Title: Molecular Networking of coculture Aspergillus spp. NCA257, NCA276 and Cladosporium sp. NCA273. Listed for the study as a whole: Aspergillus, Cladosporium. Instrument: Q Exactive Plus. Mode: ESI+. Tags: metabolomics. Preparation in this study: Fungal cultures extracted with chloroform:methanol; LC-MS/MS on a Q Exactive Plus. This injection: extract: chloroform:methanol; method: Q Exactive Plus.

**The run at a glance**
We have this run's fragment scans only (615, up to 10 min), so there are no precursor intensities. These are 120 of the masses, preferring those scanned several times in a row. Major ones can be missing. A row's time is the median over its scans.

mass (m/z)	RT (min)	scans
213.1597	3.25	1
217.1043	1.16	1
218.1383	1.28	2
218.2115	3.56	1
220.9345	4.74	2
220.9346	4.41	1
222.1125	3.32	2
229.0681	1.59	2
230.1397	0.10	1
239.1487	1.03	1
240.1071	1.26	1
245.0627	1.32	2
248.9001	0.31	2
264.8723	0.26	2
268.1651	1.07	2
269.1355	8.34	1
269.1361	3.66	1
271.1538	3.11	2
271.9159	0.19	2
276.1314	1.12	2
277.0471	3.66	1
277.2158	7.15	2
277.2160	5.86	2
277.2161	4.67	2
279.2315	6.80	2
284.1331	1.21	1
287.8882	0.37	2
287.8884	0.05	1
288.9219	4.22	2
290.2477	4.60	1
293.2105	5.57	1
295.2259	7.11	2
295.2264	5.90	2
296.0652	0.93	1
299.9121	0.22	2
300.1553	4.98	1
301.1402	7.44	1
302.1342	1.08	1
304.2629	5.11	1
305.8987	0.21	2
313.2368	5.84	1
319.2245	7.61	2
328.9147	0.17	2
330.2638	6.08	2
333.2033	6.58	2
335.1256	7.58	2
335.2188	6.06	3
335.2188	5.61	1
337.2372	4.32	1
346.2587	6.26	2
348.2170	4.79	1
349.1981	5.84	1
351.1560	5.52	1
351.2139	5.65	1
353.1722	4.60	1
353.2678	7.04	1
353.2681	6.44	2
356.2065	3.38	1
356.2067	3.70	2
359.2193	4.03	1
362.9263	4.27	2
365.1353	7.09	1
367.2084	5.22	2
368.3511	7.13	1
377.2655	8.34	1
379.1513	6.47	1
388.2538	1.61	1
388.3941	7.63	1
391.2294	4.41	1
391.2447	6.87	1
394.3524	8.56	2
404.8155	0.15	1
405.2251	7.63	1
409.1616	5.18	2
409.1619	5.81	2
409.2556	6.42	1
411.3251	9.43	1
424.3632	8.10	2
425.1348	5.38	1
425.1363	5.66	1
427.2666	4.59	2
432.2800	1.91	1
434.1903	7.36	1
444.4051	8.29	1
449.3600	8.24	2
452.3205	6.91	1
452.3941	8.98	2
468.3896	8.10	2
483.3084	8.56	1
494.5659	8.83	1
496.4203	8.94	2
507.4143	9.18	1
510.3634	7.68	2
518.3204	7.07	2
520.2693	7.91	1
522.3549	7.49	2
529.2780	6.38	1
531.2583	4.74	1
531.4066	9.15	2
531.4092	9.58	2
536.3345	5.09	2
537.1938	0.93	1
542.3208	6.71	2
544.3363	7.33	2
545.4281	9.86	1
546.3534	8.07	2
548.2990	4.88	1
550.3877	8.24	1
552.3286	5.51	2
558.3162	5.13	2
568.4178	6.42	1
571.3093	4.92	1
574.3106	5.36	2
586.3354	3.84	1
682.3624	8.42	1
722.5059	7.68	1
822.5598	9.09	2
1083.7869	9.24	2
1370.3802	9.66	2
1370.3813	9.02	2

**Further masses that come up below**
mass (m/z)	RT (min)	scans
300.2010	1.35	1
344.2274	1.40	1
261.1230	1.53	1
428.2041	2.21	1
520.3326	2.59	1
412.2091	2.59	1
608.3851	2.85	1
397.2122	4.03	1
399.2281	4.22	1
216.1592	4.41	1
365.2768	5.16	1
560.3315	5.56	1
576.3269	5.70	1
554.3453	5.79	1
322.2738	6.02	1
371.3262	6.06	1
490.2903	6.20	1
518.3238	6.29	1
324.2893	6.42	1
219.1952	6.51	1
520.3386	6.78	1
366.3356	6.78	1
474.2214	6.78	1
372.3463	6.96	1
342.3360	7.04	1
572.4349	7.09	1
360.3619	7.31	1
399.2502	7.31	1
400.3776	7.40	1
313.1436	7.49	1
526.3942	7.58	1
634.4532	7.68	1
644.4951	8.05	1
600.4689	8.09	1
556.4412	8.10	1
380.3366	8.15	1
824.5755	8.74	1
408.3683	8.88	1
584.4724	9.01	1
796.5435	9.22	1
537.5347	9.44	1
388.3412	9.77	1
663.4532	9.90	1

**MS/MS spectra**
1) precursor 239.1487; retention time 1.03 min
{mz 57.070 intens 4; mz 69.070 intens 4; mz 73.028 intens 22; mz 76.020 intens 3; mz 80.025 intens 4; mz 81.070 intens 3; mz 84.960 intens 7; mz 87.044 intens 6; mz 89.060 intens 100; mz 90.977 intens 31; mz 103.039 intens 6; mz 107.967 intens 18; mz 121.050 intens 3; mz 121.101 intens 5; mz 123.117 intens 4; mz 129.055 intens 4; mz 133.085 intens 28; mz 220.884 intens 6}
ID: Likely pentaethylene glycol, OCCOCCOCCOCCOCCO (C10H22O6, [M+H]+). (p = 0.85). Likely class: Organooxygen compounds.
Candidates for C10H22O6 [M+H]+, with the chance of each:
- 0.85 pentaethylene glycol, OCCOCCOCCOCCOCCO
- 0.15 other
Peaks:
- 57.070 C4H9+ (C6H14O6 lost)
- 73.028 C3H5O2+
- 87.044 C4H7O2+
- 89.060 C4H9O2+ (C6H14O4 lost)
- 103.039 C4H7O3+
- 121.101 C9H13+
- 123.117 C9H15+
- 133.085 C6H13O3+ (C4H10O3 lost)

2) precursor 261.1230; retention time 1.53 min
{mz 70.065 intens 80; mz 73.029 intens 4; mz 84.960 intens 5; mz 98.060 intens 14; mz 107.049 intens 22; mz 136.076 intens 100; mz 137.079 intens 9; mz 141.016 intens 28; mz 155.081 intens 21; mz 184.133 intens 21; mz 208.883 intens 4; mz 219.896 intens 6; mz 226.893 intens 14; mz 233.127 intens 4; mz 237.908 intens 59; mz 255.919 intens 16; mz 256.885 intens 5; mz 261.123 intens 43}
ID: cyclo(tyrosyl-prolyl), O=C1NC(Cc2ccc(O)cc2)C(=O)N2CCCC12 or a close isomer (C14H16N2O3, [M+H]+). (p = 0.91).
Peaks:
- 70.065 C4H8N+ (C10H9NO3 lost)
- 98.060 C5H8NO+ (C9H9NO2 lost)
- 107.049 C7H7O+ (C7H10N2O2 lost)
- 136.076 C8H10NO+ (C6H7NO2 lost)
- 155.081 C7H11N2O2+ (C7H6O lost)
- 261.123 precursor

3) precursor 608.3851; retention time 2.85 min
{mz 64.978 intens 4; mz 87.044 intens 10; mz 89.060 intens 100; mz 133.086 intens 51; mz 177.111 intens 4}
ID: HO-PEG13-OH, OCCOCCOCCOCCOCCOCCOCCOCCOCCOCCOCCOCCOCCO; C26H54O14, [M+NH4]+. No standard was run. (p = 0.97).
Candidates for C26H54O14 [M+NH4]+, with the chance of each:
- 0.97 HO-PEG13-OH, OCCOCCOCCOCCOCCOCCOCCOCCOCCOCCOCCOCCOCCO
- 0.03 other
Peaks:
- 87.044 C4H7O2+
- 89.060 C4H9O2+
- 133.086 C6H13O3+
- 177.111 C8H17O4+

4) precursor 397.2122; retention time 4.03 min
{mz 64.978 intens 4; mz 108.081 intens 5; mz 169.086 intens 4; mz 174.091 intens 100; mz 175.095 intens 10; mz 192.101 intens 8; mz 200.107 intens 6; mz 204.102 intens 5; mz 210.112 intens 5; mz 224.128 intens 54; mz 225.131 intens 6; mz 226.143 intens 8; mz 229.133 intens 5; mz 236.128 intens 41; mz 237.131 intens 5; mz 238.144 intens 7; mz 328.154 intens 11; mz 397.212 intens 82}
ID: [M+H]+ of C23H28N2O4; best candidate, uncertain: Paynantheine, C=CC1CN2CCc3c([nH]c4cccc(OC)c34)C2CC1C(=COC)C(=O)OC. (p = 0.52).
Candidates for C23H28N2O4 [M+H]+, with the chance of each:
- 0.52 Paynantheine, C=CC1CN2CCc3c([nH]c4cccc(OC)c34)C2CC1C(=COC)C(=O)OC
- 0.48 other
Peaks:
- 108.081 C7H10N+
- 169.086 C9H13O3+
- 174.091 C11H12NO+
- 192.101 C11H14NO2+
- 200.107 C13H14NO+ (C10H15NO3 lost)
- 204.102 C12H14NO2+ (C11H15NO2 lost)
- 210.112 C11H16NO3+ (C12H13NO lost)
- 224.128 C12H18NO3+ (C11H11NO lost)
- 226.143 C12H20NO3+ (C11H9NO lost)
- 229.133 C14H17N2O+ (C9H12O3 lost)
- 236.128 C13H18NO3+ (C10H11NO lost)
- 238.144 C13H20NO3+ (C10H9NO lost)
- 328.154 C19H22NO4+ (C4H7N lost)
- 397.212 precursor

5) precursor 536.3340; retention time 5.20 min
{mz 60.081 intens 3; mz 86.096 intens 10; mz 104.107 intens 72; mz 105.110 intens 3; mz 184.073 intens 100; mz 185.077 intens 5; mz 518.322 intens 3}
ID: A weak lead: LPC 18:2;O, C26H50NO8P, [M+H]+. (p = 0.95).
Peaks:
- 86.096 C5H12N+
- 104.107 C5H14NO+
- 184.073 C5H15NO4P+

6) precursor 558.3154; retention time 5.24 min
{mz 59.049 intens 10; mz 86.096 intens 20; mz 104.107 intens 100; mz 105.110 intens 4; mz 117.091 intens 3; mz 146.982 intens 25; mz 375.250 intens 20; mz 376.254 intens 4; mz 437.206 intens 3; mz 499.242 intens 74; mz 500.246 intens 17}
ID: Appears at about the same time as scan 5, and the two masses fit one molecule, C26H50NO8P, as [M+H]+ there and [M+Na]+ here. Lipid PC 18:1 (C26H50NO8P, [M+Na]+); chains and positions are not fixed. (p = 0.93).
Peaks:
- 59.049 C3H7O+
- 86.096 C5H12N+
- 104.107 C5H14NO+
- 146.982 C2H5NaO4P+
- 375.250 C21H36NaO4+ (C5H14NO4P lost)
- 499.242 C23H41NaO8P+ (C3H9N lost)

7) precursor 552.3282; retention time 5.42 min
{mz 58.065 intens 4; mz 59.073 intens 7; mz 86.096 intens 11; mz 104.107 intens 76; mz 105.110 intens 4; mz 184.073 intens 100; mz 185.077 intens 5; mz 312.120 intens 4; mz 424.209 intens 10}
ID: A weak lead: LPC 18:2;O2, C26H50NO9P, [M+H]+. (p = 0.89).
Peaks:
- 86.096 C5H12N+
- 104.107 C5H14NO+
- 184.073 C5H15NO4P+
- 312.120 C11H23NO7P+
- 424.209 C18H35NO8P+ (C8H16O lost)

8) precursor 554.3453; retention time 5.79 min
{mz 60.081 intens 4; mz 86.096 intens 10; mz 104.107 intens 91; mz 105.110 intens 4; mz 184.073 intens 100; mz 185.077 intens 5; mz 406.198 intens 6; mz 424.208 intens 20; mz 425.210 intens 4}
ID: A weak lead: PC 18:0;O, C26H52NO9P, [M+H]+. (p = 0.91).
Peaks:
- 60.081 C3H10N+
- 86.096 C5H12N+
- 104.107 C5H14NO+
- 184.073 C5H15NO4P+
- 424.208 C18H35NO8P+ (C8H18O lost)

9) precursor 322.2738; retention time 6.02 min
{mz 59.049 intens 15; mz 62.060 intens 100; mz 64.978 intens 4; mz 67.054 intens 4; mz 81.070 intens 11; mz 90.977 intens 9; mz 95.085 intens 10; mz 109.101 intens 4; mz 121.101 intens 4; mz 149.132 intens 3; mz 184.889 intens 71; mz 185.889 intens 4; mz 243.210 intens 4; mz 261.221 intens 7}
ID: N-acylethanolamine; NAE 18:3; C20H35NO2; [M+H]+.
Peaks:
- 59.049 C3H7O+
- 62.060 C2H8NO+
- 81.070 C6H9+
- 95.085 C7H11+
- 109.101 C8H13+
- 121.101 C9H13+
- 261.221 C18H29O+ (C2H7NO lost)

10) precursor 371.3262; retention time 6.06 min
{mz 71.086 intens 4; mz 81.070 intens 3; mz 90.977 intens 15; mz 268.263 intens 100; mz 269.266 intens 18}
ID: [M]+ of C21H43N2O3. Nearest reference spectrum Myristamidopropyl betaine, CCCCCCCCCCCCCC(=O)NCCC[N+](C)(C)CC(=O)O; the fit is partial, so an isomer is as likely. Chain, branch and double-bond positions are not determined.
Peaks:
- 71.086 C5H11+
- 81.070 C6H9+
- 268.263 C17H34NO+ (C4H9NO2 lost)

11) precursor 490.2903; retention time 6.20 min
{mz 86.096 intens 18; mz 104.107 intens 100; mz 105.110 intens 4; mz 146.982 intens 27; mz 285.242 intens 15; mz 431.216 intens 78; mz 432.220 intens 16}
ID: Lipid LPC 14:0 (C22H46NO7P, [M+Na]+), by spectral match.
Peaks:
- 86.096 C5H12N+
- 104.107 C5H14NO+
- 146.982 C2H5NaO4P+
- 285.242 C17H33O3+
- 431.216 C19H37NaO7P+ (C3H9N lost)

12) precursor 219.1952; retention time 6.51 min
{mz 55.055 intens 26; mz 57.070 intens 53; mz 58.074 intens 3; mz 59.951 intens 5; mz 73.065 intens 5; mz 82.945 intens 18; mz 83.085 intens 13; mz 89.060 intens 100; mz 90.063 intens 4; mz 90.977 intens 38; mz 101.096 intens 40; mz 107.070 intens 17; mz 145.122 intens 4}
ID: Likely 1-[2-(2-butoxyethoxy)ethoxy]butane, CCCCOCCOCCOCCCC (C12H26O3, [M+H]+). (p = 0.70).
Candidates for C12H26O3 [M+H]+, with the chance of each:
- 0.70 1-[2-(2-butoxyethoxy)ethoxy]butane, CCCCOCCOCCOCCCC
- 0.30 other
Peaks:
- 55.055 C4H7+
- 57.070 C4H9+ (C8H18O3 lost)
- 73.065 C4H9O+ (C8H18O2 lost)
- 83.085 C6H11+
- 101.096 C6H13O+ (C6H14O2 lost)
- 107.070 C4H11O3+ (C8H16 lost)
- 145.122 C8H17O2+ (C4H10O lost)

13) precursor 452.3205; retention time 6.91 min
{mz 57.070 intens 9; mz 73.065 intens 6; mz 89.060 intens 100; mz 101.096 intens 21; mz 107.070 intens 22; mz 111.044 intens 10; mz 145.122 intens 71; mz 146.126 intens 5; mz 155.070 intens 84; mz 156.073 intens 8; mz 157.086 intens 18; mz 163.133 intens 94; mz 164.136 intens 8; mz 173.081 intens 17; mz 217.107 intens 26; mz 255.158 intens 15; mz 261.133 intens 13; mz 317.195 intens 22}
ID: Likely Bis[2-(2-butoxyethoxy)ethyl] hexandioate, CCCCOCCOCCOC(=O)CCCCC(=O)OCCOCCOCCCC (C22H42O8, [M+NH4]+). (p = 0.71).
Candidates for C22H42O8 [M+NH4]+, with the chance of each:
- 0.71 Bis[2-(2-butoxyethoxy)ethyl] hexandioate, CCCCOCCOCCOC(=O)CCCCC(=O)OCCOCCOCCCC
- 0.03 bis[2-(2-butoxyethoxy)ethyl] 2-propylpropanedioate, CCCCOCCOCCOC(=O)C(CCC)C(=O)OCCOCCOCCCC
- 0.26 other
Peaks:
- 57.070 C4H9+
- 73.065 C4H9O+
- 89.060 C4H9O2+
- 101.096 C6H13O+
- 107.070 C4H11O3+
- 111.044 C6H7O2+
- 145.122 C8H17O2+
- 155.070 C8H11O3+
- 157.086 C8H13O3+
- 163.133 C8H19O3+
- 173.081 C8H13O4+
- 217.107 C10H17O5+

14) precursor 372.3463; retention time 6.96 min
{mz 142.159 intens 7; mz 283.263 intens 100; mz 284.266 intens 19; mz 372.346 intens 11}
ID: Likely 2-hexadecanoyloxyethyl-(2-hydroxyethyl)-dimethylazanium, CCCCCCCCCCCCCCCC(=O)OCC[N+](C)(C)CCO or a close isomer (C22H46NO3, [M]+). (p = 0.81).
Peaks:
- 142.159 C9H20N+
- 283.263 C18H35O2+ (C4H11NO lost)
- 372.346 precursor

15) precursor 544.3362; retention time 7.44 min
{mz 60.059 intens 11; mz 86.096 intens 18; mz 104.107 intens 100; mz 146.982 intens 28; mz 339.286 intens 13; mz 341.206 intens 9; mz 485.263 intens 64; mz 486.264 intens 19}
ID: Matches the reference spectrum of LPC 18:1: C26H52NO7P, ion [M+Na]+.
Peaks:
- 86.096 C5H12N+
- 104.107 C5H14NO+
- 146.982 C2H5NaO4P+
- 339.286 C19H40NaO3+
- 485.263 C23H43NaO7P+ (C3H9N lost)

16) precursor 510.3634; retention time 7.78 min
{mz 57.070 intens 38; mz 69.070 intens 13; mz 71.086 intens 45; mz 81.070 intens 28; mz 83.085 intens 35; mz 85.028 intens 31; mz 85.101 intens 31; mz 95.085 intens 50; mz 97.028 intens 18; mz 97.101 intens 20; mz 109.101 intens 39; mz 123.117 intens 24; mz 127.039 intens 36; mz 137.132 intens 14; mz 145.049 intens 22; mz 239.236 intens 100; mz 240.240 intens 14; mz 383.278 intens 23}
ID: [M+NH4]+ of C25H48O9; a weak lead is CCCCCCCCCCCCCCCC(=O)OCC1OC(OCC(O)CO)C(O)C(O)C1O or something close to it. (p = 0.51).
Candidates for C25H48O9 [M+NH4]+, with the chance of each:
- 0.23 CCCCCCCCCCCCCCCC(=O)OCC1OC(OCC(O)CO)C(O)C(O)C1O
- 0.77 other
Peaks:
- 57.070 C4H9+
- 69.070 C5H9+
- 71.086 C5H11+
- 81.070 C6H9+
- 83.085 C6H11+
- 85.028 C4H5O2+
- 85.101 C6H13+
- 95.085 C7H11+
- 97.028 C5H5O2+
- 97.101 C7H13+
- 109.101 C8H13+
- 123.117 C9H15+
- 127.039 C6H7O3+
- 137.132 C10H17+
- 145.049 C6H9O4+
- 239.236 C16H31O+
- 383.278 C22H39O5+

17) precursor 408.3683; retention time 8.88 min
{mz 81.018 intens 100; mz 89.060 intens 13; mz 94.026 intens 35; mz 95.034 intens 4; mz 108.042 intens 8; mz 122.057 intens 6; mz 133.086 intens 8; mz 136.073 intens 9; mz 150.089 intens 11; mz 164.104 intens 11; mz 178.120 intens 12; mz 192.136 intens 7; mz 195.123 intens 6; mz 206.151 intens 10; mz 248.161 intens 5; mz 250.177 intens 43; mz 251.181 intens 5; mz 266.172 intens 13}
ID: [M+NH4]+ of C22H46O5; a weak lead is 2-[2-[2-(2-tetradecoxyethoxy)ethoxy]ethoxy]ethanol, CCCCCCCCCCCCCCOCCOCCOCCOCCO or something close to it. (p = 0.50).
Candidates for C22H46O5 [M+NH4]+, with the chance of each:
- 0.41 2-[2-[2-(2-tetradecoxyethoxy)ethoxy]ethoxy]ethanol, CCCCCCCCCCCCCCOCCOCCOCCOCCO
- 0.59 other
Peaks:
- 95.034 C2H7O4+
- 195.123 C8H19O5+

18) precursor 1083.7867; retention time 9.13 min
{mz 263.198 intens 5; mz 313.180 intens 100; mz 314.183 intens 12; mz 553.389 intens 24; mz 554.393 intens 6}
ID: Likely CCCCCCCCCCCCOC(=O)CCSCCC(=O)OCCCCCCC(O)CCCCC or a close isomer (C30H58O5S, [2M+Na]+). Another ion of the same compound would help confirm this. (p = 0.80).
Peaks:
- 263.198 C15H28NaO2+

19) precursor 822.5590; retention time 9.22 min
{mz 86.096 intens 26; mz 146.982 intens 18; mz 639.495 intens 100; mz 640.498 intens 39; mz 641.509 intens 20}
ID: Probably PC 36:3;O, C44H82NO9P, as [M+Na]+. (p = 0.75).
Peaks:
- 86.096 C5H12N+
- 146.982 C2H5NaO4P+

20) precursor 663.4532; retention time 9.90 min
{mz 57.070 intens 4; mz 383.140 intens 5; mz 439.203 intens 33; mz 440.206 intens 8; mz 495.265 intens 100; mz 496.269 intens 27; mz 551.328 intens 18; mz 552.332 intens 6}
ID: Likely Tris(2,4-di-tert-butylphenyl)phosphate, CC(C)(C)c1ccc(OP(=O)(Oc2ccc(C(C)(C)C)cc2C(C)(C)C)Oc2ccc(C(C)(C)C)cc2C(C)(C)C)c(C(C)(C)C)c1 (C42H63O4P, [M+H]+). (p = 0.83). Likely class: Organic phosphoric acids and derivatives.
Candidates for C42H63O4P [M+H]+, with the chance of each:
- 0.83 Tris(2,4-di-tert-butylphenyl)phosphate, CC(C)(C)c1ccc(OP(=O)(Oc2ccc(C(C)(C)C)cc2C(C)(C)C)Oc2ccc(C(C)(C)C)cc2C(C)(C)C)c(C(C)(C)C)c1
- 0.17 other
Peaks:
- 383.140 C22H24O4P+
- 439.203 C26H32O4P+
- 495.265 C30H40O4P+ (C12H24 lost)
- 551.328 C34H48O4P+ (C8H16 lost)

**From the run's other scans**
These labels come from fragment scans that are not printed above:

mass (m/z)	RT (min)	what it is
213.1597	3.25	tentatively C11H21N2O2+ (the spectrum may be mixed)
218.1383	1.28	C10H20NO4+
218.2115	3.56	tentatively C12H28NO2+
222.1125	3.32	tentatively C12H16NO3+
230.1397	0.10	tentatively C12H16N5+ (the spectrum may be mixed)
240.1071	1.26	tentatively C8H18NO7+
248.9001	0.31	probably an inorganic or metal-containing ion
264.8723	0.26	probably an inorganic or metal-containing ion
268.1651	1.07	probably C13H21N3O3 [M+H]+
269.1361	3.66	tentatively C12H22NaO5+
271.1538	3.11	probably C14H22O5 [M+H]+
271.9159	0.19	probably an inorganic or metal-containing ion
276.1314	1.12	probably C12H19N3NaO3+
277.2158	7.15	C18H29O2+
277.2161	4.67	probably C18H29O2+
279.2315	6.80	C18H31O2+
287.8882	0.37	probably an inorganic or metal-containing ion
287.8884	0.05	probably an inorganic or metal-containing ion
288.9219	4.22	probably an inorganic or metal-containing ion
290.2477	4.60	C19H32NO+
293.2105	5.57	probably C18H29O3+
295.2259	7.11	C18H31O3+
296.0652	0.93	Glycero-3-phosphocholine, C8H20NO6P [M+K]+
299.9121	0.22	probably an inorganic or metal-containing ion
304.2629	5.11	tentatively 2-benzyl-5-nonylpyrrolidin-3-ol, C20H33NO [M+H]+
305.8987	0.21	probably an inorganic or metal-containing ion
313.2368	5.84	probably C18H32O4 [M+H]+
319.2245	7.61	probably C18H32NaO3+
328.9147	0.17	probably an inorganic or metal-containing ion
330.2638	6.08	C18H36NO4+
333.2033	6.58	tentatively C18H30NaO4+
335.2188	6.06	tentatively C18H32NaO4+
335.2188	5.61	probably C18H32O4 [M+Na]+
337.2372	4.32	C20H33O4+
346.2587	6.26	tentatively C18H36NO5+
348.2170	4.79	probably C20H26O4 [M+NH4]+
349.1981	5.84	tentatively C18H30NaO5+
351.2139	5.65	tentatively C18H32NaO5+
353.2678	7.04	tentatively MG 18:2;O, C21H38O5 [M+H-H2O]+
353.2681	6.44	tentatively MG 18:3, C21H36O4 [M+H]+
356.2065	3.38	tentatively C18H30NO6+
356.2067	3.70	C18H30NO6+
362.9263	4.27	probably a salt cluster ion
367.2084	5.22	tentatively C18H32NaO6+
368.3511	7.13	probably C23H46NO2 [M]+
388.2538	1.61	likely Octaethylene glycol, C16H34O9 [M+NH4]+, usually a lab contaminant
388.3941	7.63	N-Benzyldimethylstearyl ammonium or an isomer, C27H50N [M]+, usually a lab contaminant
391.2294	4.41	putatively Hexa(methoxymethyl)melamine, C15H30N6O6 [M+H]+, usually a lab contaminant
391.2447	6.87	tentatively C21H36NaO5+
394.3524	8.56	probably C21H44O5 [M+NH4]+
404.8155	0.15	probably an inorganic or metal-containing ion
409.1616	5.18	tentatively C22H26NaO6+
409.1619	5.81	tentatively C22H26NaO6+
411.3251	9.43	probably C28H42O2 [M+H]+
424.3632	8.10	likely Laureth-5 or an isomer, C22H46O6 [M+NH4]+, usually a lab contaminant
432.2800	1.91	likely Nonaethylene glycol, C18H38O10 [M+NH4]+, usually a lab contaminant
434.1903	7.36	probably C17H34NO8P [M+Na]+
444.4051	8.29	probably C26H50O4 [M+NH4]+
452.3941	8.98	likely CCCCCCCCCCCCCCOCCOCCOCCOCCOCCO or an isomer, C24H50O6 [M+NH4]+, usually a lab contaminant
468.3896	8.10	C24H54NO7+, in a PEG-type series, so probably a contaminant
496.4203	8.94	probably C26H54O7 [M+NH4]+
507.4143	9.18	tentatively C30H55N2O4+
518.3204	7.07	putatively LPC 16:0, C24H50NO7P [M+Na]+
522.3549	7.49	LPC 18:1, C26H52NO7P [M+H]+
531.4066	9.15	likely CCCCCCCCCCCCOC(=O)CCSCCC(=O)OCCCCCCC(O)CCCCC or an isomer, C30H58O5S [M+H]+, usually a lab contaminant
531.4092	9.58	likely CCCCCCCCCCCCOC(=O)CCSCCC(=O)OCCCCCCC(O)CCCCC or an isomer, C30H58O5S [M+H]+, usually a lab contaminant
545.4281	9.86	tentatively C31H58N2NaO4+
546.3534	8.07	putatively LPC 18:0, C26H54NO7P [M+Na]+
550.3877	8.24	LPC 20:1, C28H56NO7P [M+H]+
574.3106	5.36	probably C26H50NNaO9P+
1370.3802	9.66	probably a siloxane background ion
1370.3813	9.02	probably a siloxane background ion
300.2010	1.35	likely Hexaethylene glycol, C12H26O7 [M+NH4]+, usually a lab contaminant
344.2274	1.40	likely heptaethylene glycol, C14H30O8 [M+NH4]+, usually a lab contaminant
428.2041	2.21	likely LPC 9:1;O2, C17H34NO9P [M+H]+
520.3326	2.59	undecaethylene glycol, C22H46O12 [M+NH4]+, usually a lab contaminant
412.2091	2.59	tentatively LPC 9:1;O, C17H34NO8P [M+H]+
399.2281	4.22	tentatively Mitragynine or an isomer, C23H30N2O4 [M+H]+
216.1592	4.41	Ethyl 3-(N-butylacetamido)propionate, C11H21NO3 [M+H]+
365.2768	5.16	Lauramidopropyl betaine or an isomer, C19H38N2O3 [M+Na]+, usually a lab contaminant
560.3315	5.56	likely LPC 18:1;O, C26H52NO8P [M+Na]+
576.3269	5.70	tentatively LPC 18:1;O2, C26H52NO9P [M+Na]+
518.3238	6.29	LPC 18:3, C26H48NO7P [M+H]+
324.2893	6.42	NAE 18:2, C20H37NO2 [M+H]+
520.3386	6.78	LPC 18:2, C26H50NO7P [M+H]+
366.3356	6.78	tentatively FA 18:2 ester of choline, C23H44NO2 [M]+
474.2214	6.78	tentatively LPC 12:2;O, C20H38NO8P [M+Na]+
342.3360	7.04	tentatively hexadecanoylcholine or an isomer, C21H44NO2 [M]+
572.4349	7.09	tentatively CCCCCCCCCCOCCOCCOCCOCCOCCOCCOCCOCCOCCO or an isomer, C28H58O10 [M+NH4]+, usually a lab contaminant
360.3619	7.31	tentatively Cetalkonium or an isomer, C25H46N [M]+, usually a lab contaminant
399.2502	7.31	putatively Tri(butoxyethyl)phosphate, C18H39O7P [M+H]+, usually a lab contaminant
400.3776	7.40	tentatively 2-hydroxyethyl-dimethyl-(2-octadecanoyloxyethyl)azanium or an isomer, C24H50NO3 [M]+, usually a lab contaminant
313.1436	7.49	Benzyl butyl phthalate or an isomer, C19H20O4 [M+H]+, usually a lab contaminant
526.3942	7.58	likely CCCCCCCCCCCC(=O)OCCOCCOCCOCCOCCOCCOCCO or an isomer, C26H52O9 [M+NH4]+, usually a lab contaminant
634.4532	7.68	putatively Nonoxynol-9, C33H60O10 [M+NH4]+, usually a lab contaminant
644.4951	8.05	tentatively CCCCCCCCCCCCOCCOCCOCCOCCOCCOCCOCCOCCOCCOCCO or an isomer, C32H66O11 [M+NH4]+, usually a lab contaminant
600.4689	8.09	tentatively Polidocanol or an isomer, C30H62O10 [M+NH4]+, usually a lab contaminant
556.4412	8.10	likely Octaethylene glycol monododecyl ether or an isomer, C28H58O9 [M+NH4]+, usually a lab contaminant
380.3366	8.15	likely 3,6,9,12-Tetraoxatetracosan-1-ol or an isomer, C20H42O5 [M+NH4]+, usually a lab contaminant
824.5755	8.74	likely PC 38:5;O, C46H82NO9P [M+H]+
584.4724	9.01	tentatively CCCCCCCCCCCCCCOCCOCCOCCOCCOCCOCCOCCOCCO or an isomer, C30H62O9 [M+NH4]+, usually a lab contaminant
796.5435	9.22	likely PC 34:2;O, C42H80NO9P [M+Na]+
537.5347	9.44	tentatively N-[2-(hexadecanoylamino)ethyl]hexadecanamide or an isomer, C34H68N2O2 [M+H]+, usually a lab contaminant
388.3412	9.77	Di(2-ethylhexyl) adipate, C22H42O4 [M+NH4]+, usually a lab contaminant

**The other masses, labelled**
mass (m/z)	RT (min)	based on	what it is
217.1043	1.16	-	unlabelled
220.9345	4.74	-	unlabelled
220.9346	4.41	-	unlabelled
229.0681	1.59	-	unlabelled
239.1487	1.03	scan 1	likely pentaethylene glycol, C10H22O6 [M+H]+, usually a lab contaminant
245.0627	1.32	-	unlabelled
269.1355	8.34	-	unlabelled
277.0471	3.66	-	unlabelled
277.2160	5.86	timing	probably [M+H-2H2O]+ of the molecule that gives 313.2368 (C18H32O4)
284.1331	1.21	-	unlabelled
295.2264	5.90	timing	probably [M+H-H2O]+ of the molecule that gives 313.2368 (C18H32O4)
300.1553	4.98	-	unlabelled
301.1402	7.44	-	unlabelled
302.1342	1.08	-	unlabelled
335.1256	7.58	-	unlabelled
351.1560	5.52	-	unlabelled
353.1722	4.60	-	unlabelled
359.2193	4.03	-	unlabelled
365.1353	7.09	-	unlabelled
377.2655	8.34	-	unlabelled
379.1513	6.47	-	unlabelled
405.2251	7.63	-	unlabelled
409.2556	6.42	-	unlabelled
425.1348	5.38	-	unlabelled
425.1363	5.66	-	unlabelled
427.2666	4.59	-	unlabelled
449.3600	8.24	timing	probably [M+Na]+ of the molecule that gives 444.4051 (C26H50O4)
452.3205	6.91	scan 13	likely Bis[2-(2-butoxyethoxy)ethyl] hexandioate, C22H42O8 [M+NH4]+, usually a lab contaminant
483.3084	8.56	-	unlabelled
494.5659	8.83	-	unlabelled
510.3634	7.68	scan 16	tentatively CCCCCCCCCCCCCCCC(=O)OCC1OC(OCC(O)CO)C(O)C(O)C1O or an isomer, C25H48O9 [M+NH4]+
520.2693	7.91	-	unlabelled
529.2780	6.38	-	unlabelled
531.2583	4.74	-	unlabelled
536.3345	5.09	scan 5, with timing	probably [M+H]+ of the molecule that gives 558.3162 (PC 18:1)
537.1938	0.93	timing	probably [2M+Na]+ of the molecule that gives 296.0652 (Glycero-3-phosphocholine)
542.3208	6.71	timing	probably [M+Na]+ of the molecule that gives 520.3386 (LPC 18:2)
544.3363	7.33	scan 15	putatively LPC 18:1, C26H52NO7P [M+Na]+
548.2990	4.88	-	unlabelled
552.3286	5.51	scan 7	tentatively LPC 18:2;O2, C26H50NO9P [M+H]+
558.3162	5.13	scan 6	PC 18:1, C26H50NO8P [M+Na]+
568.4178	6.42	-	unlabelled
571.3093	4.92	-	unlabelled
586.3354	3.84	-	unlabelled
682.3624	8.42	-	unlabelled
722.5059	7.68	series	probably an ethoxylated polymer, in a series with steps of C2H4O
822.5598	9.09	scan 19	likely PC 36:3;O, C44H82NO9P [M+Na]+
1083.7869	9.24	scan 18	likely CCCCCCCCCCCCOC(=O)CCSCCC(=O)OCCCCCCC(O)CCCCC or an isomer, C30H58O5S [2M+Na]+, usually a lab contaminant
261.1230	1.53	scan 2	cyclo(tyrosyl-prolyl) or an isomer, C14H16N2O3 [M+H]+
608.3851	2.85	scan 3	HO-PEG13-OH, C26H54O14 [M+NH4]+, usually a lab contaminant
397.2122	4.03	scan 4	tentatively Paynantheine, C23H28N2O4 [M+H]+
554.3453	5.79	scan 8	tentatively PC 18:0;O, C26H52NO9P [M+H]+
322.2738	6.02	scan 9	NAE 18:3, C20H35NO2 [M+H]+
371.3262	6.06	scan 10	tentatively Myristamidopropyl betaine or an isomer, C21H43N2O3 [M]+, usually a lab contaminant
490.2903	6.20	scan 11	putatively LPC 14:0, C22H46NO7P [M+Na]+
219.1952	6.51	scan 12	likely 1-[2-(2-butoxyethoxy)ethoxy]butane, C12H26O3 [M+H]+, usually a lab contaminant
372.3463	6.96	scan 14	likely 2-hexadecanoyloxyethyl-(2-hydroxyethyl)-dimethylazanium or an isomer, C22H46NO3 [M]+
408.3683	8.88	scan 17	tentatively 2-[2-[2-(2-tetradecoxyethoxy)ethoxy]ethoxy]ethanol or an isomer, C22H46O5 [M+NH4]+, usually a lab contaminant
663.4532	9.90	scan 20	likely Tris(2,4-di-tert-butylphenyl)phosphate, C42H63O4P [M+H]+, usually a lab contaminant

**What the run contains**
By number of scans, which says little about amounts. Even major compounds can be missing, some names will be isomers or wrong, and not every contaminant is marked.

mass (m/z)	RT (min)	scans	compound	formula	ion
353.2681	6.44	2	tentatively MG 18:3	C21H36O4	[M+H]+
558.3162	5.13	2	PC 18:1	C26H50NO8P	[M+Na]+
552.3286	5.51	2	tentatively LPC 18:2;O2	C26H50NO9P	[M+H]+
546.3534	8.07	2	putatively LPC 18:0	C26H54NO7P	[M+Na]+
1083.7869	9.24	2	likely CCCCCCCCCCCCOC(=O)CCSCCC(=O)OCCCCCCC(O)CCCCC or an isomer, usually a lab contaminant	C30H58O5S	[2M+Na]+
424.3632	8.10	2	likely Laureth-5 or an isomer, usually a lab contaminant	C22H46O6	[M+NH4]+
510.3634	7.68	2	tentatively CCCCCCCCCCCCCCCC(=O)OCC1OC(OCC(O)CO)C(O)C(O)C1O or an isomer	C25H48O9	[M+NH4]+
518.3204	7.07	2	putatively LPC 16:0	C24H50NO7P	[M+Na]+
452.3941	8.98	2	likely CCCCCCCCCCCCCCOCCOCCOCCOCCOCCO or an isomer, usually a lab contaminant	C24H50O6	[M+NH4]+
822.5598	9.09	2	likely PC 36:3;O	C44H82NO9P	[M+Na]+
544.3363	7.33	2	putatively LPC 18:1	C26H52NO7P	[M+Na]+
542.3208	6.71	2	LPC 18:2	C26H50NO7P	probably [M+Na]+
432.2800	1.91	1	likely Nonaethylene glycol, usually a lab contaminant	C18H38O10	[M+NH4]+
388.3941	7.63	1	N-Benzyldimethylstearyl ammonium or an isomer, usually a lab contaminant	C27H50N	[M]+
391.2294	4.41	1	putatively Hexa(methoxymethyl)melamine, usually a lab contaminant	C15H30N6O6	[M+H]+
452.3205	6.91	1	likely Bis[2-(2-butoxyethoxy)ethyl] hexandioate, usually a lab contaminant	C22H42O8	[M+NH4]+
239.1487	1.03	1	likely pentaethylene glycol, usually a lab contaminant	C10H22O6	[M+H]+
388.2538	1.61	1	likely Octaethylene glycol, usually a lab contaminant	C16H34O9	[M+NH4]+
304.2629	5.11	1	tentatively 2-benzyl-5-nonylpyrrolidin-3-ol	C20H33NO	[M+H]+
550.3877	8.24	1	LPC 20:1	C28H56NO7P	[M+H]+
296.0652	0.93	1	Glycero-3-phosphocholine	C8H20NO6P	[M+K]+
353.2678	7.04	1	tentatively MG 18:2;O	C21H38O5	[M+H-H2O]+
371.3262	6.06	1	tentatively Myristamidopropyl betaine or an isomer, usually a lab contaminant	C21H43N2O3	[M]+
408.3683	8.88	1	tentatively 2-[2-[2-(2-tetradecoxyethoxy)ethoxy]ethoxy]ethanol or an isomer, usually a lab contaminant	C22H46O5	[M+NH4]+
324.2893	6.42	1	NAE 18:2	C20H37NO2	[M+H]+
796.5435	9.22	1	likely PC 34:2;O	C42H80NO9P	[M+Na]+
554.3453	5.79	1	tentatively PC 18:0;O	C26H52NO9P	[M+H]+
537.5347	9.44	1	tentatively N-[2-(hexadecanoylamino)ethyl]hexadecanamide or an isomer, usually a lab contaminant	C34H68N2O2	[M+H]+
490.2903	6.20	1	putatively LPC 14:0	C22H46NO7P	[M+Na]+
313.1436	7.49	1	Benzyl butyl phthalate or an isomer, usually a lab contaminant	C19H20O4	[M+H]+
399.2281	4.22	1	tentatively Mitragynine or an isomer	C23H30N2O4	[M+H]+
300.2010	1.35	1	likely Hexaethylene glycol, usually a lab contaminant	C12H26O7	[M+NH4]+
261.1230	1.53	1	cyclo(tyrosyl-prolyl) or an isomer	C14H16N2O3	[M+H]+
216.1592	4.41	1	Ethyl 3-(N-butylacetamido)propionate	C11H21NO3	[M+H]+
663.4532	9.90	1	likely Tris(2,4-di-tert-butylphenyl)phosphate, usually a lab contaminant	C42H63O4P	[M+H]+
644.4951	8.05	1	tentatively CCCCCCCCCCCCOCCOCCOCCOCCOCCOCCOCCOCCOCCOCCO or an isomer, usually a lab contaminant	C32H66O11	[M+NH4]+
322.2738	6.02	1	NAE 18:3	C20H35NO2	[M+H]+
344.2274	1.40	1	likely heptaethylene glycol, usually a lab contaminant	C14H30O8	[M+NH4]+
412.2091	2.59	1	tentatively LPC 9:1;O	C17H34NO8P	[M+H]+
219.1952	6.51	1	likely 1-[2-(2-butoxyethoxy)ethoxy]butane, usually a lab contaminant	C12H26O3	[M+H]+
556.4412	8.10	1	likely Octaethylene glycol monododecyl ether or an isomer, usually a lab contaminant	C28H58O9	[M+NH4]+
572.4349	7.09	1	tentatively CCCCCCCCCCOCCOCCOCCOCCOCCOCCOCCOCCOCCO or an isomer, usually a lab contaminant	C28H58O10	[M+NH4]+
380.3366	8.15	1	likely 3,6,9,12-Tetraoxatetracosan-1-ol or an isomer, usually a lab contaminant	C20H42O5	[M+NH4]+
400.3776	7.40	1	tentatively 2-hydroxyethyl-dimethyl-(2-octadecanoyloxyethyl)azanium or an isomer, usually a lab contaminant	C24H50NO3	[M]+
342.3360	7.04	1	tentatively hexadecanoylcholine or an isomer	C21H44NO2	[M]+
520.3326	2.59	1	undecaethylene glycol, usually a lab contaminant	C22H46O12	[M+NH4]+
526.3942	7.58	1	likely CCCCCCCCCCCC(=O)OCCOCCOCCOCCOCCOCCOCCO or an isomer, usually a lab contaminant	C26H52O9	[M+NH4]+
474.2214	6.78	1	tentatively LPC 12:2;O	C20H38NO8P	[M+Na]+
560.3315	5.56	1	likely LPC 18:1;O	C26H52NO8P	[M+Na]+
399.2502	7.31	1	putatively Tri(butoxyethyl)phosphate, usually a lab contaminant	C18H39O7P	[M+H]+
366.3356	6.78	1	tentatively FA 18:2 ester of choline	C23H44NO2	[M]+
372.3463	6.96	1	likely 2-hexadecanoyloxyethyl-(2-hydroxyethyl)-dimethylazanium or an isomer	C22H46NO3	[M]+
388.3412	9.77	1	Di(2-ethylhexyl) adipate, usually a lab contaminant	C22H42O4	[M+NH4]+
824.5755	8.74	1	likely PC 38:5;O	C46H82NO9P	[M+H]+
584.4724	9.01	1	tentatively CCCCCCCCCCCCCCOCCOCCOCCOCCOCCOCCOCCOCCO or an isomer, usually a lab contaminant	C30H62O9	[M+NH4]+
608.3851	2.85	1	HO-PEG13-OH, usually a lab contaminant	C26H54O14	[M+NH4]+
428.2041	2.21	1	likely LPC 9:1;O2	C17H34NO9P	[M+H]+
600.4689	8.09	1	tentatively Polidocanol or an isomer, usually a lab contaminant	C30H62O10	[M+NH4]+
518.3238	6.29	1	LPC 18:3	C26H48NO7P	[M+H]+
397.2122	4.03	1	tentatively Paynantheine	C23H28N2O4	[M+H]+
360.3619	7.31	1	tentatively Cetalkonium or an isomer, usually a lab contaminant	C25H46N	[M]+
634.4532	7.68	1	putatively Nonoxynol-9, usually a lab contaminant	C33H60O10	[M+NH4]+
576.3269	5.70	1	tentatively LPC 18:1;O2	C26H52NO9P	[M+Na]+
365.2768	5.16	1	Lauramidopropyl betaine or an isomer, usually a lab contaminant	C19H38N2O3	[M+Na]+